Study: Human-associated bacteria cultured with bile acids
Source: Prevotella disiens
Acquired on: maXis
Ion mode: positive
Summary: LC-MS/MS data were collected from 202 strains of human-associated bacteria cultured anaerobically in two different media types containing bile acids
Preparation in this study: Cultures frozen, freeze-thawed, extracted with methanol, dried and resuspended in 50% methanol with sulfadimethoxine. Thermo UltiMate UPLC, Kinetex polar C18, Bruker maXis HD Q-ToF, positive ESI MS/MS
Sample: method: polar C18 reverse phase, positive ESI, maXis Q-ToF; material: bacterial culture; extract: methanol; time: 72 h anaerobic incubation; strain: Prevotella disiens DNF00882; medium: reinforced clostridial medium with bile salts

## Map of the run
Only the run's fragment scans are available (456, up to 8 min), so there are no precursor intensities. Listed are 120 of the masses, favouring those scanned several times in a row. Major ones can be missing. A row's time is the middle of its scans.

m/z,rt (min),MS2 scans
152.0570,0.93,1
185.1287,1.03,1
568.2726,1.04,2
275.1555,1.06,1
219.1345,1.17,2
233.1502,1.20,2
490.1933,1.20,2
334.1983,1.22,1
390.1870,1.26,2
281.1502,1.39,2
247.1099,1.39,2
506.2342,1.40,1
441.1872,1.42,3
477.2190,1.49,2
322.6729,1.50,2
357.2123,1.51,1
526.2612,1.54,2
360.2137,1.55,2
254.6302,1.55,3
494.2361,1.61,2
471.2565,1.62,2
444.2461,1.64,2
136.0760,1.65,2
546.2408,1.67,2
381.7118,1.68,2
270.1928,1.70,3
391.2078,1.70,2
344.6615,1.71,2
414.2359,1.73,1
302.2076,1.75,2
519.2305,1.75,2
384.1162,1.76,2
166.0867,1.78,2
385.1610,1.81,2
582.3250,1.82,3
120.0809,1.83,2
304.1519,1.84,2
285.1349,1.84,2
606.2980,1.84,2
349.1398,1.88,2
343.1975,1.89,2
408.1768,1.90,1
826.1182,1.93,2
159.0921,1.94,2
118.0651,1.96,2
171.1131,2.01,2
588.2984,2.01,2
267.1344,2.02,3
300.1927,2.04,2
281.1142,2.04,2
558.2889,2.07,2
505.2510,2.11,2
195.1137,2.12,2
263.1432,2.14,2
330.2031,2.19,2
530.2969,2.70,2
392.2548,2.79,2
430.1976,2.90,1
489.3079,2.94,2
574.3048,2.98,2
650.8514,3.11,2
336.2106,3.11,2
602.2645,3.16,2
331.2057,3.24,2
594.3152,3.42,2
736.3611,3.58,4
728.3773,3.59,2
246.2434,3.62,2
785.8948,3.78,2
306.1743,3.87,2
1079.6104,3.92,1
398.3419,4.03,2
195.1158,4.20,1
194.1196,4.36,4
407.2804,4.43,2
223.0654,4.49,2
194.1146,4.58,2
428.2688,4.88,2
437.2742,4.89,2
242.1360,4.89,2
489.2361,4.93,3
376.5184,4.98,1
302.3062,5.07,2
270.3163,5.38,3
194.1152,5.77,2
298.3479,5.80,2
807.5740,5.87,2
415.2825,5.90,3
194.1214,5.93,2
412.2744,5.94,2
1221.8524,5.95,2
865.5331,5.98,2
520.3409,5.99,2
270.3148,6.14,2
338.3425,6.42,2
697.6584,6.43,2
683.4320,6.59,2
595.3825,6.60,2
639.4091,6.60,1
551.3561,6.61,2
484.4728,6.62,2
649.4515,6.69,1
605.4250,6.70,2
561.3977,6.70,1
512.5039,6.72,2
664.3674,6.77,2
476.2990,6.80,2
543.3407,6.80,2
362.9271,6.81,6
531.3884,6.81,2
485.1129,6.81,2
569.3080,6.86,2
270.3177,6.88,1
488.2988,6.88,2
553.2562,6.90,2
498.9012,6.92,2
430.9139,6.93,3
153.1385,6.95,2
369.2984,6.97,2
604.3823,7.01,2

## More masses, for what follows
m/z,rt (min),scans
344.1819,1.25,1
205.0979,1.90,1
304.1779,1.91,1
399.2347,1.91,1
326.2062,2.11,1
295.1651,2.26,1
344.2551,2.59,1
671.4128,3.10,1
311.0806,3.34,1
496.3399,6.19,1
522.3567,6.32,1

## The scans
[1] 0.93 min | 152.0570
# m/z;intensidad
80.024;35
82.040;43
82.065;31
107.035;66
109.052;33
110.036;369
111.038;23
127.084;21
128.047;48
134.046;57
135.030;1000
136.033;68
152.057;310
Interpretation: [M+H]+ of guanine (C5H5N5O); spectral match. Nc1nc(=O)c2[nH]cnc2[nH]1 Could also be Isoguanine (Nc1nc(=O)[nH]c2nc[nH]c12). Belongs to Organoheterocyclic compounds > Imidazopyrimidines.
Annotated peaks: m/z 109.052 C4H5N4+ (loss of HNCO); m/z 110.036 C4H4N3O+ (loss of CH2N2); m/z 134.046 C5H4N5+ (loss of H2O); m/z 135.030 C5H3N4O+ (loss of NH3); m/z 152.057 C5H6N5O+ (precursor)

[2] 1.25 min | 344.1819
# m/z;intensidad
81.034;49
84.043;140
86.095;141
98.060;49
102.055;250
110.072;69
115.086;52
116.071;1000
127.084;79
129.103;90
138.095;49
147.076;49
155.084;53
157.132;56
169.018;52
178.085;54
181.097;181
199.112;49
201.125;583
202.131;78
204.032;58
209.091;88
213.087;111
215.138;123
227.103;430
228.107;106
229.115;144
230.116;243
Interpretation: [M+H]+ of C15H25N3O6; a weak lead is Glu-Val-Pro, CC(C)C(NC(=O)C(N)CCC(=O)O)C(=O)N1CCCC1C(=O)O or something close to it. (p = 0.52). Likely class: Carboxylic acids and derivatives.
Annotated peaks: m/z 81.034 C5H5O+; m/z 98.060 C5H8NO+; m/z 102.055 C4H8NO2+; m/z 110.072 C5H8N3+; m/z 116.071 C5H10NO2+; m/z 129.103 C6H13N2O+; m/z 147.076 C5H11N2O3+; m/z 181.097 C9H13N2O2+; m/z 199.112 C14H15O+; m/z 201.125 C9H17N2O3+; m/z 209.091 C10H13N2O3+; m/z 213.087 C9H13N2O4+; m/z 227.103 C10H15N2O4+

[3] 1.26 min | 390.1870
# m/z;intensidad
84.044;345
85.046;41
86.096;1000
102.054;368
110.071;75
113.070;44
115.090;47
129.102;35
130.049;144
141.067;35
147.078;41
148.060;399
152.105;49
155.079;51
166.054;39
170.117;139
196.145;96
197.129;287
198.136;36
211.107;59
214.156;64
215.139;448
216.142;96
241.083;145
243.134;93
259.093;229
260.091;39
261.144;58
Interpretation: [M+H]+ of C16H27N3O8; a weak lead is Glu-Leu-Glu, CC(C)CC(NC(=O)C(N)CCC(=O)O)C(=O)NC(CCC(=O)O)C(=O)O or something close to it. (p = 0.60). Likely class: Polypeptides.
Annotated peaks: m/z 84.044 C4H6NO+; m/z 86.096 C5H12N+; m/z 102.054 C4H8NO2+; m/z 110.071 C5H8N3+; m/z 113.070 C5H9N2O+; m/z 148.060 C5H10NO4+; m/z 170.117 C9H16NO2+; m/z 196.145 C10H18N3O+; m/z 197.129 C10H17N2O2+; m/z 211.107 C10H15N2O3+; m/z 214.156 C10H20N3O2+; m/z 215.139 C10H19N2O3+; m/z 241.083 C10H13N2O5+; m/z 243.134 C11H19N2O4+; m/z 259.093 C10H15N2O6+; m/z 261.144 C11H21N2O5+

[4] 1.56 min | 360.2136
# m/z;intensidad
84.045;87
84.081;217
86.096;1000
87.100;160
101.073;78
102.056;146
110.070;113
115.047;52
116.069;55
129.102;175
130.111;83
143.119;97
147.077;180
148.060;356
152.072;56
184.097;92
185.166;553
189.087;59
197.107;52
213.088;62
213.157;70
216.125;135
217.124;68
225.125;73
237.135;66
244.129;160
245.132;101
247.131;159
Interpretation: [M+H]+ of C16H29N3O6; a weak lead is Leu-Val-Glu, CC(C)CC(N)C(=O)NC(C(=O)NC(CCC(=O)O)C(=O)O)C(C)C or something close to it. (p = 0.52).
Structure candidates for C16H29N3O6 [M+H]+, most likely first: Leu-Val-Glu, CC(C)CC(N)C(=O)NC(C(=O)NC(CCC(=O)O)C(=O)O)C(C)C: 29%; Ile-Val-Glu, CCC(C)C(N)C(=O)NC(C(=O)NC(CCC(=O)O)C(=O)O)C(C)C: 13%; not listed: 58%
Annotated peaks: m/z 84.045 C4H6NO+; m/z 84.081 C5H10N+; m/z 86.096 C5H12N+; m/z 129.102 C6H13N2O+; m/z 143.119 C7H15N2O+; m/z 147.077 C5H11N2O3+; m/z 148.060 C5H10NO4+; m/z 184.097 C9H14NO3+; m/z 185.166 C10H21N2O+; m/z 189.087 C7H13N2O4+; m/z 197.107 C13H13N2+; m/z 213.088 C9H13N2O4+; m/z 216.125 C13H16N2O+•; m/z 225.125 C11H17N2O3+; m/z 237.135 C10H21O6+; m/z 244.129 C10H18N3O4+; m/z 247.131 C10H19N2O5+

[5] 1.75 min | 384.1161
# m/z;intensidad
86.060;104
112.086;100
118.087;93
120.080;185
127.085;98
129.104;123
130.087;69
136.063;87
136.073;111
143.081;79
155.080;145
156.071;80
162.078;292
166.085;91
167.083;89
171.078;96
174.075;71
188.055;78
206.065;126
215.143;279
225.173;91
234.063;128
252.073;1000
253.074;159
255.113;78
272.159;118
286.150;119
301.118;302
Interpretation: [M+H]+ of C14H17N5O8; best candidate, uncertain: S-N6-succinyladenosine, O=C(O)CC(Nc1ncnc2c1ncn2C1OC(CO)C(O)C1O)C(=O)O. (p = 0.51). Likely class: Purine nucleosides.
Structure candidates for C14H17N5O8 [M+H]+, most likely first: S-N6-succinyladenosine, O=C(O)CC(Nc1ncnc2c1ncn2C1OC(CO)C(O)C1O)C(=O)O: 51%; not listed: 49%
Annotated peaks: m/z 86.060 C4H8NO+; m/z 118.087 C5H12NO2+; m/z 130.087 C6H12NO2+; m/z 155.080 C5H9N5O+•; m/z 162.078 C7H8N5+; m/z 167.083 C8H11N2O2+; m/z 206.065 C7H12NO6+; m/z 234.063 C9H8N5O3+; m/z 252.073 C9H10N5O4+

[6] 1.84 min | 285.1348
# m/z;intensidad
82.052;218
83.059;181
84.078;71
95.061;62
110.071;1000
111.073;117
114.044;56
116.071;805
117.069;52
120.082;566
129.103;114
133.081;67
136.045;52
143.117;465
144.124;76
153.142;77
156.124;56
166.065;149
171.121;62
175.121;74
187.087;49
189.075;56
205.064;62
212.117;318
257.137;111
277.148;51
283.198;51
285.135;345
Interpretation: [M+H]+ of C15H16N4O2; a weak lead is CYCLO(-HIS-PHE), O=C1NC(Cc2cnc[nH]2)C(=O)NC1Cc1ccccc1 or something close to it. (p = 0.59). Likely class: Carboxylic acids and derivatives.
Annotated peaks: m/z 95.061 C5H7N2+; m/z 110.071 C5H8N3+; m/z 116.071 C5H10NO2+; m/z 117.069 C9H9+; m/z 120.082 C8H10N+; m/z 166.065 C12H8N+; m/z 187.087 C11H11N2O+ (loss of C4H6N2O); m/z 285.135 C15H17N4O2+ (precursor)

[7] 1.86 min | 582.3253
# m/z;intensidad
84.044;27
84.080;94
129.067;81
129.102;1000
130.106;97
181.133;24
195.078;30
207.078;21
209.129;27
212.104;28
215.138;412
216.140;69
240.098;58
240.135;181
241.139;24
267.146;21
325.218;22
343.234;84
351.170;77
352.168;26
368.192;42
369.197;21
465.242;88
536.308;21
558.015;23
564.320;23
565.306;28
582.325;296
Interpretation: C26H44N7O8+; most likely C26H43N7O8 as [M+H]+. No structure assigned. (p = 0.97). Likely class: Polypeptides.
Annotated peaks: m/z 129.067 C5H9N2O2+; m/z 129.102 C6H13N2O+; m/z 240.135 C11H18N3O3+; m/z 343.234 C16H31N4O4+; m/z 368.192 C16H26N5O5+; m/z 582.325 C26H44N7O8+ (precursor)

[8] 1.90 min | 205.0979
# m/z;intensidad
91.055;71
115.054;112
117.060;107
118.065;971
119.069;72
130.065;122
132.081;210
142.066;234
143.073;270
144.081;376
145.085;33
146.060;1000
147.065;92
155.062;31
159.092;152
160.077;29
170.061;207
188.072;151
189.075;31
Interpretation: C11H12N2O2, seen as [M+H]+. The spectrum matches Tryptophan, NC(Cc1c[nH]c2ccccc12)C(=O)O (MSI level 2). Belongs to Indoles and derivatives.
Annotated peaks: m/z 91.055 C7H7+; m/z 115.054 C9H7+ (loss of C2H6N2O2); m/z 118.065 C8H8N+ (*c1c[nH]c2ccccc12); m/z 130.065 C9H8N+ indolylmethyl (quinolinium); m/z 132.081 C9H10N+ (*Cc1c[nH]c2ccccc12); m/z 142.066 C10H8N+ (loss of CH5NO2); m/z 143.073 C10H9N+•; m/z 144.081 C10H10N+ (loss of CH3NO2); m/z 146.060 C9H8NO+ (loss of C2H5NO); m/z 159.092 C10H11N2+ tryptophan immonium; m/z 170.061 C11H8NO+ (loss of H2O + NH3)

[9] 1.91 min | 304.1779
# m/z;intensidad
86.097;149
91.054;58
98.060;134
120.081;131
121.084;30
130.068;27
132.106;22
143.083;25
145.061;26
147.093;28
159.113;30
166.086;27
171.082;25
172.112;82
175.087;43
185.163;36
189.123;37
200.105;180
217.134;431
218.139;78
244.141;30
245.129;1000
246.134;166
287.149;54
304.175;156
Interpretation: [M+H]+ of C15H21N5O2; probably N=C(N)NCCCC1NC(=O)C(Cc2ccccc2)NC1=O or a near isomer. (p = 0.74). Likely class: Carboxylic acids and derivatives.
Annotated peaks: m/z 86.097 C5H12N+; m/z 91.054 C7H7+; m/z 98.060 C5H8NO+; m/z 120.081 C8H10N+; m/z 172.112 C12H14N+; m/z 175.087 C10H11N2O+; m/z 200.105 C11H12N4+•; m/z 217.134 C13H17N2O+ (loss of C2H5N3O); m/z 245.129 C14H17N2O2+ (loss of CH5N3); m/z 304.175 C15H22N5O2+ (precursor)

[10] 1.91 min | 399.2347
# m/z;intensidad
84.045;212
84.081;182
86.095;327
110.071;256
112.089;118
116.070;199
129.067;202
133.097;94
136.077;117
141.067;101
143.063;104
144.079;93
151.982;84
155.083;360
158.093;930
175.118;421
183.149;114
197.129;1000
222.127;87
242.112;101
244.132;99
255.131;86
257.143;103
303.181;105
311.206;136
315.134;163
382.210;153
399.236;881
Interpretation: [M+H]+ of C17H30N6O5; a weak lead is Pyroglutamylisoleucylarginine, CCC(C)C(NC(=O)C1CCC(=O)N1)C(=O)NC(CCCN=C(N)N)C(=O)O or something close to it. (p = 0.58).
Structure candidates for C17H30N6O5 [M+H]+, most likely first: Pyroglutamylisoleucylarginine, CCC(C)C(NC(=O)C1CCC(=O)N1)C(=O)NC(CCCN=C(N)N)C(=O)O: 14%; CC(C)CC(NC(=O)C1CCC(=O)N1)C(=O)NC(CCCN=C(N)N)C(=O)O: 10%; not listed: 76%
Annotated peaks: m/z 84.045 C4H6NO+; m/z 84.081 C5H10N+; m/z 110.071 C5H8N3+; m/z 129.067 C5H9N2O2+; m/z 133.097 C5H13N2O2+; m/z 136.077 C8H10NO+; m/z 141.067 C6H9N2O2+; m/z 155.083 C7H11N2O2+; m/z 158.093 C6H12N3O2+; m/z 183.149 C10H19N2O+; m/z 197.129 C10H17N2O2+; m/z 242.112 C8H14N6O3+•; m/z 303.181 C16H23N4O2+; m/z 311.206 C10H27N6O5+ (loss of C7H4); m/z 382.210 C17H28N5O5+ (loss of NH3); m/z 399.236 C17H31N6O5+ (precursor)

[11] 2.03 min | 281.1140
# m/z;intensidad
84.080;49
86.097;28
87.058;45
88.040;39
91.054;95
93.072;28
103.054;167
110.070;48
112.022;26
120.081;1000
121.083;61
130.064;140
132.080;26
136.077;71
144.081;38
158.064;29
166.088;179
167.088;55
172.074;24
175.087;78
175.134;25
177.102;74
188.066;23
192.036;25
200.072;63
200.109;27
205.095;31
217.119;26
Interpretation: Tentative: Asp-Phe (C13H16N2O5, [M+H]+), NC(CC(=O)O)C(O)=NC(Cc1ccccc1)C(=O)O, or a close isomer. Class: Organic acids and derivatives > Carboxylic acids and derivatives.
Annotated peaks: m/z 88.040 C3H6NO2+; m/z 91.054 C7H7+; m/z 103.054 C8H7+; m/z 120.081 C8H10N+; m/z 130.064 C9H8N+; m/z 144.081 C10H10N+; m/z 175.087 C10H11N2O+; m/z 200.072 C12H10NO2+

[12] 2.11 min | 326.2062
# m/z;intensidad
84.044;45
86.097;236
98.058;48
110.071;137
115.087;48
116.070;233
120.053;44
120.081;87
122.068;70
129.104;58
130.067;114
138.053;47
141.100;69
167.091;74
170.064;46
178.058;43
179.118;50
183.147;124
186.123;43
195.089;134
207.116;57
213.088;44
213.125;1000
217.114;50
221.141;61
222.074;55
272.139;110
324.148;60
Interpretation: [M+H]+ of C16H27N3O4; a weak lead is Ile-Pro-Pro, CCC(C)C(N)C(=O)N1CCCC1C(=O)N1CCCC1C(=O)O or something close to it. (p = 0.51). Likely class: Polypeptides.
Annotated peaks: m/z 84.044 C4H6NO+; m/z 86.097 C5H12N+; m/z 110.071 C5H8N3+; m/z 115.087 C5H11N2O+; m/z 116.070 C5H10NO2+; m/z 120.081 C8H10N+; m/z 179.118 C10H15N2O+; m/z 186.123 C8H16N3O2+; m/z 195.089 C10H13NO3+•; m/z 213.088 C9H13N2O4+; m/z 213.125 C10H17N2O3+

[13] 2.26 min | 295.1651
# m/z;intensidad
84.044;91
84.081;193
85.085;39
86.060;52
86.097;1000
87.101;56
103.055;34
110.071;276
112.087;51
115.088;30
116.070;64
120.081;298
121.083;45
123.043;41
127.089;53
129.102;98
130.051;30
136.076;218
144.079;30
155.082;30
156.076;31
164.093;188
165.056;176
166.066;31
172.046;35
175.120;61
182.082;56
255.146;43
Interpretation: [M+H]+ of C15H22N2O4; probably H-Leu-Tyr-OH, CC(C)CC(N)C(=O)NC(Cc1ccc(O)cc1)C(=O)O or a near isomer. (p = 0.76). Likely class: Carboxylic acids and derivatives.
Structure candidates for C15H22N2O4 [M+H]+, most likely first: H-Leu-Tyr-OH, CC(C)CC(N)C(=O)NC(Cc1ccc(O)cc1)C(=O)O: 12%; 2-(6-aminohexanoylamino)-3-(4-hydroxyphenyl)propanoic acid, NCCCCCC(=O)NC(Cc1ccc(O)cc1)C(=O)O: 5%; not listed: 83%
Annotated peaks: m/z 84.044 C4H6NO+; m/z 84.081 C5H10N+; m/z 86.060 C4H8NO+; m/z 86.097 C5H12N+; m/z 116.070 C5H10NO2+; m/z 120.081 C8H10N+; m/z 123.043 C7H7O2+; m/z 129.102 C6H13N2O+; m/z 136.076 C8H10NO+; m/z 182.082 C9H12NO3+

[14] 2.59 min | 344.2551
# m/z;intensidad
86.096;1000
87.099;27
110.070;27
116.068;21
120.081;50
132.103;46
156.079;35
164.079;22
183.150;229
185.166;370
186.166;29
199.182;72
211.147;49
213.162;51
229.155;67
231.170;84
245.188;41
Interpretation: [M+H]+ of C17H33N3O4; a weak lead is Leu-Val-Ile, CCC(C)C(NC(=O)C(NC(=O)C(N)CC(C)C)C(C)C)C(=O)O or something close to it. (p = 0.51). Likely class: Polypeptides.
Annotated peaks: m/z 86.096 C5H12N+; m/z 120.081 C8H10N+; m/z 132.103 C6H14NO2+; m/z 183.150 C10H19N2O+; m/z 185.166 C10H21N2O+; m/z 211.147 C16H19+; m/z 229.155 C11H21N2O3+; m/z 231.170 C11H23N2O3+

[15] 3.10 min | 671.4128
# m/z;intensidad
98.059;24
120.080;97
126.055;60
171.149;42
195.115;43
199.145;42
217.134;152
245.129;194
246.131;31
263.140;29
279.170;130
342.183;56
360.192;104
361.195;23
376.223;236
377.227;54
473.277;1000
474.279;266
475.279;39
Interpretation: [M+H]+ of C35H54N6O7; a weak lead is CC(C)CC(NC(=O)C(Cc1ccccc1)NC(=O)C1CCCN1C(=O)C1CCCN1C(=O)C(NC(=O)C(N)C(C)C)C(C)C)C(=O)O or something close to it. (p = 0.58). Likely class: Polypeptides.
Annotated peaks: m/z 120.080 C8H10N+; m/z 126.055 C6H8NO2+; m/z 171.149 C9H19N2O+; m/z 199.145 C10H19N2O2+; m/z 217.134 C13H17N2O+; m/z 245.129 C14H17N2O2+; m/z 279.170 C15H23N2O3+; m/z 360.192 C19H26N3O4+; m/z 376.223 C20H30N3O4+; m/z 473.277 C25H37N4O5+

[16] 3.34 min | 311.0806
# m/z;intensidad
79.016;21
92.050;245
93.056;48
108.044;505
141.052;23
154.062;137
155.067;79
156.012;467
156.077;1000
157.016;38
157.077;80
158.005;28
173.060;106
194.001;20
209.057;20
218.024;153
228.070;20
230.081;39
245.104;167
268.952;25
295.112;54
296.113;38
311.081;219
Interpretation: [M+H]+ of C12H14N4O4S, probably Sulfadimethoxine, COc1cc(NS(=O)(=O)c2ccc(N)cc2)nc(OC)n1. (p = 0.77). Likely class: Benzene and substituted derivatives.
Structure candidates for C12H14N4O4S [M+H]+, most likely first: Sulfadimethoxine, COc1cc(NS(=O)(=O)c2ccc(N)cc2)nc(OC)n1: 77%; sulphamoprine, COc1cc(OC)nc(NS(=O)(=O)c2ccc(N)cc2)n1: 9%; Sulfadoxine, COc1ncnc(NS(=O)(=O)c2ccc(N)cc2)c1OC: 5%; not listed: 9%
Annotated peaks: m/z 92.050 C6H6N+ (*c1ccc(N)cc1); m/z 108.044 C6H6NO+; m/z 154.062 C6H8N3O2+ (*Nc1cc(OC)nc(OC)n1); m/z 156.012 C6H6NO2S+ (*S(=O)(=O)c1ccc(N)cc1); m/z 156.077 C6H10N3O2+ (*Nc1cc(OC)nc(OC)n1); m/z 218.024 C6H8N3O4S+ (*S(=O)(=O)Nc1cc(OC)nc(OC)n1); m/z 245.104 C12H13N4O2+ (loss of H2O2S); m/z 311.081 C12H15N4O4S+ (precursor)

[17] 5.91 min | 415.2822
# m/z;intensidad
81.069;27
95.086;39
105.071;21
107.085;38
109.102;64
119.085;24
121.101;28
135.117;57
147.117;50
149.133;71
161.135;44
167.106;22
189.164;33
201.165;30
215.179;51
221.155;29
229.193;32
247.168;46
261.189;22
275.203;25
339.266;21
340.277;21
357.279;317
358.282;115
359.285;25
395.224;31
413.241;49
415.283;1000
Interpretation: ChenoDeoxyCholic acid, CC(CCC(=O)O)C1CCC2C3C(O)CC4CC(O)CCC4(C)C3CCC12C or a close isomer (C24H40O4, [M+Na]+). (p = 0.93). Likely class: Steroids and steroid derivatives.
Annotated peaks: m/z 95.086 C7H11+; m/z 105.071 C8H9+; m/z 107.085 C8H11+; m/z 109.102 C8H13+; m/z 121.101 C9H13+; m/z 135.117 C10H15+; m/z 147.117 C11H15+; m/z 149.133 C11H17+; m/z 167.106 C10H15O2+; m/z 189.164 C14H21+; m/z 201.165 C15H21+; m/z 221.155 C14H21O2+; m/z 247.168 C14H24NaO2+; m/z 339.266 C22H36NaO+ (loss of C2H4O3); m/z 357.279 C24H37O2+; m/z 415.283 C24H40NaO4+ (precursor)

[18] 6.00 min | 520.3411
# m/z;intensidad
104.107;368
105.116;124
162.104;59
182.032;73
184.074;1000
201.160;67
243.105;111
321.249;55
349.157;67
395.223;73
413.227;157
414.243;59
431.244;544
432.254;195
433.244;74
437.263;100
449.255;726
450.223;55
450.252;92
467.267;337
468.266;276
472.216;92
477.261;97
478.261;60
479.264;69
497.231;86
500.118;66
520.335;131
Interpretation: LPC 18:2, C26H50NO7P, [M+H]+; lysophosphatidylcholine by its class-specific fragments.
Annotated peaks: m/z 104.107 C5H14NO+; m/z 184.074 C5H15NO4P+; m/z 431.244 C21H38NO6P+•; m/z 520.335 C26H51NO7P+ (precursor)

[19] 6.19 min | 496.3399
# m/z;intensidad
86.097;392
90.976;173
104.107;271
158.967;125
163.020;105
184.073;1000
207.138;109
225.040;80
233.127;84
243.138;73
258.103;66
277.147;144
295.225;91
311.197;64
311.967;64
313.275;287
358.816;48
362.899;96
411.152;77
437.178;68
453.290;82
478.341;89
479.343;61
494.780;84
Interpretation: Lipid: LPC 16:0 (C24H50NO7P, [M+H]+).
Annotated peaks: m/z 86.097 C5H12N+; m/z 104.107 C5H14NO+; m/z 184.073 C5H15NO4P+; m/z 207.138 C13H19O2+; m/z 243.138 C16H19O2+; m/z 311.197 C14H32O5P+; m/z 313.275 C19H37O3+

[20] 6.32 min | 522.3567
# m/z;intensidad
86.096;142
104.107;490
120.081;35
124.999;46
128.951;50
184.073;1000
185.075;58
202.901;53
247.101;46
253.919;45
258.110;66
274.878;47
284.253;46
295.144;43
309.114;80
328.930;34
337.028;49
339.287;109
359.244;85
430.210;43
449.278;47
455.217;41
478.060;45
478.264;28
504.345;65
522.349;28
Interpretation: Fragments are those of a lysophosphatidylcholine. Mass fits LPC 18:1, C26H52NO7P, as [M+H]+.
Annotated peaks: m/z 86.096 C5H12N+; m/z 104.107 C5H14NO+; m/z 124.999 C2H6O4P+; m/z 184.073 C5H15NO4P+; m/z 258.110 C8H21NO6P+; m/z 504.345 C26H51NO6P+ (loss of H2O)

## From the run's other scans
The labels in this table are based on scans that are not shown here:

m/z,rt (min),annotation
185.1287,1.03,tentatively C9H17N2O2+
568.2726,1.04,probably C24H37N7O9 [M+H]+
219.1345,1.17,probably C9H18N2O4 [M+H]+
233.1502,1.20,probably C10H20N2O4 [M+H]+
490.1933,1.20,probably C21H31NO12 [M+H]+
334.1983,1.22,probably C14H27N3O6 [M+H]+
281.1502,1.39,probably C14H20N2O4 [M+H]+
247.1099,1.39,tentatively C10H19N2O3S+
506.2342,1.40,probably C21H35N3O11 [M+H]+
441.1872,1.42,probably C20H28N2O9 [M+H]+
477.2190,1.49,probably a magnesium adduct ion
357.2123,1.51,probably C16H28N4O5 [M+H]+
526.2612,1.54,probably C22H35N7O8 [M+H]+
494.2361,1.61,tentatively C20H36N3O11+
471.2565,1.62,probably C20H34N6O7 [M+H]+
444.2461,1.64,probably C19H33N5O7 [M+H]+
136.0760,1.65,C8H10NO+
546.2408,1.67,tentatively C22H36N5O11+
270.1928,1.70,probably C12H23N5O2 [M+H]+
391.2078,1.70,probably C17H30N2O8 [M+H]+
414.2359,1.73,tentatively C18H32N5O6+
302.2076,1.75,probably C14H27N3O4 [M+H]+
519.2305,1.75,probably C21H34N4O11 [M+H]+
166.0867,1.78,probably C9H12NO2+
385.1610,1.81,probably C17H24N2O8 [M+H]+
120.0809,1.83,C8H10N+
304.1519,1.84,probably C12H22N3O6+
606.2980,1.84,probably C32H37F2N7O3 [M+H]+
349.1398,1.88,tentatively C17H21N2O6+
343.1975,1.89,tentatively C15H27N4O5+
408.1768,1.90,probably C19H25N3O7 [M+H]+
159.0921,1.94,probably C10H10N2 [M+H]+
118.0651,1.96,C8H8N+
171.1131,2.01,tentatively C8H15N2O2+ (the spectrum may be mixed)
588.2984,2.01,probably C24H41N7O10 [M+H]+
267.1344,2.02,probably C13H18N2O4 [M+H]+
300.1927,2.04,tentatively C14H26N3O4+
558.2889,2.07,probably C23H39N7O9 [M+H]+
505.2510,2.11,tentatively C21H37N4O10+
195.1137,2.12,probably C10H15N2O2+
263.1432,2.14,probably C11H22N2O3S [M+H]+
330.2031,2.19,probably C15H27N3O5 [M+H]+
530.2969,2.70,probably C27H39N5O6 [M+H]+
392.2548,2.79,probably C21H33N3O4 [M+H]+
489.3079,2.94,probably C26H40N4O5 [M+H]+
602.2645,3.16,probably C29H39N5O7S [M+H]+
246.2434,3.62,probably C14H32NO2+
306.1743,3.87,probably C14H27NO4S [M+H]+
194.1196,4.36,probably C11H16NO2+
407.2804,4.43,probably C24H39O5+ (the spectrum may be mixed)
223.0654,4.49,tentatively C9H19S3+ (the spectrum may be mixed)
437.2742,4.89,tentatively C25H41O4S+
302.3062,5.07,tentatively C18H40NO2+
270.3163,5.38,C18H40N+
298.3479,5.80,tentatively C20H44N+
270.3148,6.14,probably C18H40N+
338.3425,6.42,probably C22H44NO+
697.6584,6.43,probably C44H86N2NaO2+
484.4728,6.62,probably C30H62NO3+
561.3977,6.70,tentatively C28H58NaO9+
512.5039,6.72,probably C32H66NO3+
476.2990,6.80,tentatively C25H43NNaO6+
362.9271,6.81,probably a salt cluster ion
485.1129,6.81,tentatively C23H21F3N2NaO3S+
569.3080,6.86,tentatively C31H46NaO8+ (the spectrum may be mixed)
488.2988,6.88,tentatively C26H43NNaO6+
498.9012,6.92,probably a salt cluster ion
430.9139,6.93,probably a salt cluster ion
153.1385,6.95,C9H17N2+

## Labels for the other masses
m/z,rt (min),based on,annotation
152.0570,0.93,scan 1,"putatively guanine or an isomer, C5H5N5O [M+H]+"
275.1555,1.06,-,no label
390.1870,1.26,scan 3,"tentatively Glu-Leu-Glu or an isomer, C16H27N3O8 [M+H]+"
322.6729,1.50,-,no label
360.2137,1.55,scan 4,"tentatively Leu-Val-Glu or an isomer, C16H29N3O6 [M+H]+"
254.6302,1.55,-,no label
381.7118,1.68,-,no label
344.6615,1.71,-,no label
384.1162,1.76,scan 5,"tentatively S-N6-succinyladenosine, C14H17N5O8 [M+H]+"
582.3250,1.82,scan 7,probably C26H43N7O8 [M+H]+
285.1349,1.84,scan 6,"tentatively CYCLO(-HIS-PHE) or an isomer, C15H16N4O2 [M+H]+"
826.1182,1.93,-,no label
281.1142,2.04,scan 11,"tentatively Asp-Phe or an isomer, C13H16N2O5 [M+H]+"
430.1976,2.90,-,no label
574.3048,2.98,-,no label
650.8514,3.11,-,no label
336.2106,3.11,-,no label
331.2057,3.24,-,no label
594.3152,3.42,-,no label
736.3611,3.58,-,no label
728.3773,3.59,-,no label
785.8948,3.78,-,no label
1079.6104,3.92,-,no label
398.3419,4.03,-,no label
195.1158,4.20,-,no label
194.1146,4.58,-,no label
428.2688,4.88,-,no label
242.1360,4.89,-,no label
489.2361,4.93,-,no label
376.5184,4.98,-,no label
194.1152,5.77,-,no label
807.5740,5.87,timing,probably [2M+Na]+ of the molecule that gives 415.2825 (ChenoDeoxyCholic acid or an isomer)
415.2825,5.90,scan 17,"ChenoDeoxyCholic acid or an isomer, C24H40O4 [M+Na]+"
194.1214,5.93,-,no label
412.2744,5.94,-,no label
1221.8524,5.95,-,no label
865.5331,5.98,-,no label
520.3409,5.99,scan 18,"LPC 18:2, C26H50NO7P [M+H]+"
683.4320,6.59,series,"likely a PEG-type polymer or detergent, in a series with steps of C2H4O"
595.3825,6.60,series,"likely a PEG-type polymer or detergent, in a series with steps of C2H4O"
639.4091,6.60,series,"likely a PEG-type polymer or detergent, in a series with steps of C2H4O"
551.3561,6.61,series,"likely a PEG-type polymer or detergent, in a series with steps of C2H4O"
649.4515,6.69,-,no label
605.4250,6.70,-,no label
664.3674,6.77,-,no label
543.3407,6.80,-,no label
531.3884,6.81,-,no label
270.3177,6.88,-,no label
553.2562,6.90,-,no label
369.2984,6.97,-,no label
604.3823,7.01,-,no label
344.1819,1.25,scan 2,"tentatively Glu-Val-Pro or an isomer, C15H25N3O6 [M+H]+"
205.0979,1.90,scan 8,"putatively Tryptophan, C11H12N2O2 [M+H]+"
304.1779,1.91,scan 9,"likely N=C(N)NCCCC1NC(=O)C(Cc2ccccc2)NC1=O or an isomer, C15H21N5O2 [M+H]+"
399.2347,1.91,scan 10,"tentatively Pyroglutamylisoleucylarginine or an isomer, C17H30N6O5 [M+H]+"
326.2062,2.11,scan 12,"tentatively Ile-Pro-Pro or an isomer, C16H27N3O4 [M+H]+"
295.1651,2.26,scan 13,"likely H-Leu-Tyr-OH or an isomer, C15H22N2O4 [M+H]+"
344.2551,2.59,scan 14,"tentatively Leu-Val-Ile or an isomer, C17H33N3O4 [M+H]+"
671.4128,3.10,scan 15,"tentatively CC(C)CC(NC(=O)C(Cc1ccccc1)NC(=O)C1CCCN1C(=O)C1CCCN1C(=O)C(NC(=O)C(N)C(C)C)C(C)C)C(=O)O or an isomer, C35H54N6O7 [M+H]+"
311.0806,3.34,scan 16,"likely Sulfadimethoxine, C12H14N4O4S [M+H]+, often an added standard"
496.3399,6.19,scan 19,"LPC 16:0, C24H50NO7P [M+H]+"
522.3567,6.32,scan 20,"LPC 18:1, C26H52NO7P [M+H]+"

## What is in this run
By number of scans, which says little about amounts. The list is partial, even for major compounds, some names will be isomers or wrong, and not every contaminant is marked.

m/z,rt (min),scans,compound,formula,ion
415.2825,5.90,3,ChenoDeoxyCholic acid or an isomer,C24H40O4,[M+Na]+
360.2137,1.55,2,tentatively Leu-Val-Glu or an isomer,C16H29N3O6,[M+H]+
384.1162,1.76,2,tentatively S-N6-succinyladenosine,C14H17N5O8,[M+H]+
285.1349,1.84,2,tentatively CYCLO(-HIS-PHE) or an isomer,C15H16N4O2,[M+H]+
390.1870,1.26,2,tentatively Glu-Leu-Glu or an isomer,C16H27N3O8,[M+H]+
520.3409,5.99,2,LPC 18:2,C26H50NO7P,[M+H]+
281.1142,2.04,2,tentatively Asp-Phe or an isomer,C13H16N2O5,[M+H]+
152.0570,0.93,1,putatively guanine or an isomer,C5H5N5O,[M+H]+
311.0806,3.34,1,"likely Sulfadimethoxine, often an added standard",C12H14N4O4S,[M+H]+
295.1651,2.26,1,likely H-Leu-Tyr-OH or an isomer,C15H22N2O4,[M+H]+
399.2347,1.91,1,tentatively Pyroglutamylisoleucylarginine or an isomer,C17H30N6O5,[M+H]+
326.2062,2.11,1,tentatively Ile-Pro-Pro or an isomer,C16H27N3O4,[M+H]+
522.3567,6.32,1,LPC 18:1,C26H52NO7P,[M+H]+
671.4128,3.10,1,tentatively CC(C)CC(NC(=O)C(Cc1ccccc1)NC(=O)C1CCCN1C(=O)C1CCCN1C(=O)C(NC(=O)C(N)C(C)C)C(C)C)C(=O)O or an isomer,C35H54N6O7,[M+H]+
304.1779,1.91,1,likely N=C(N)NCCCC1NC(=O)C(Cc2ccccc2)NC1=O or an isomer,C15H21N5O2,[M+H]+
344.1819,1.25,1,tentatively Glu-Val-Pro or an isomer,C15H25N3O6,[M+H]+
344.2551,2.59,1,tentatively Leu-Val-Ile or an isomer,C17H33N3O4,[M+H]+
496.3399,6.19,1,LPC 16:0,C24H50NO7P,[M+H]+
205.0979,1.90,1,putatively Tryptophan,C11H12N2O2,[M+H]+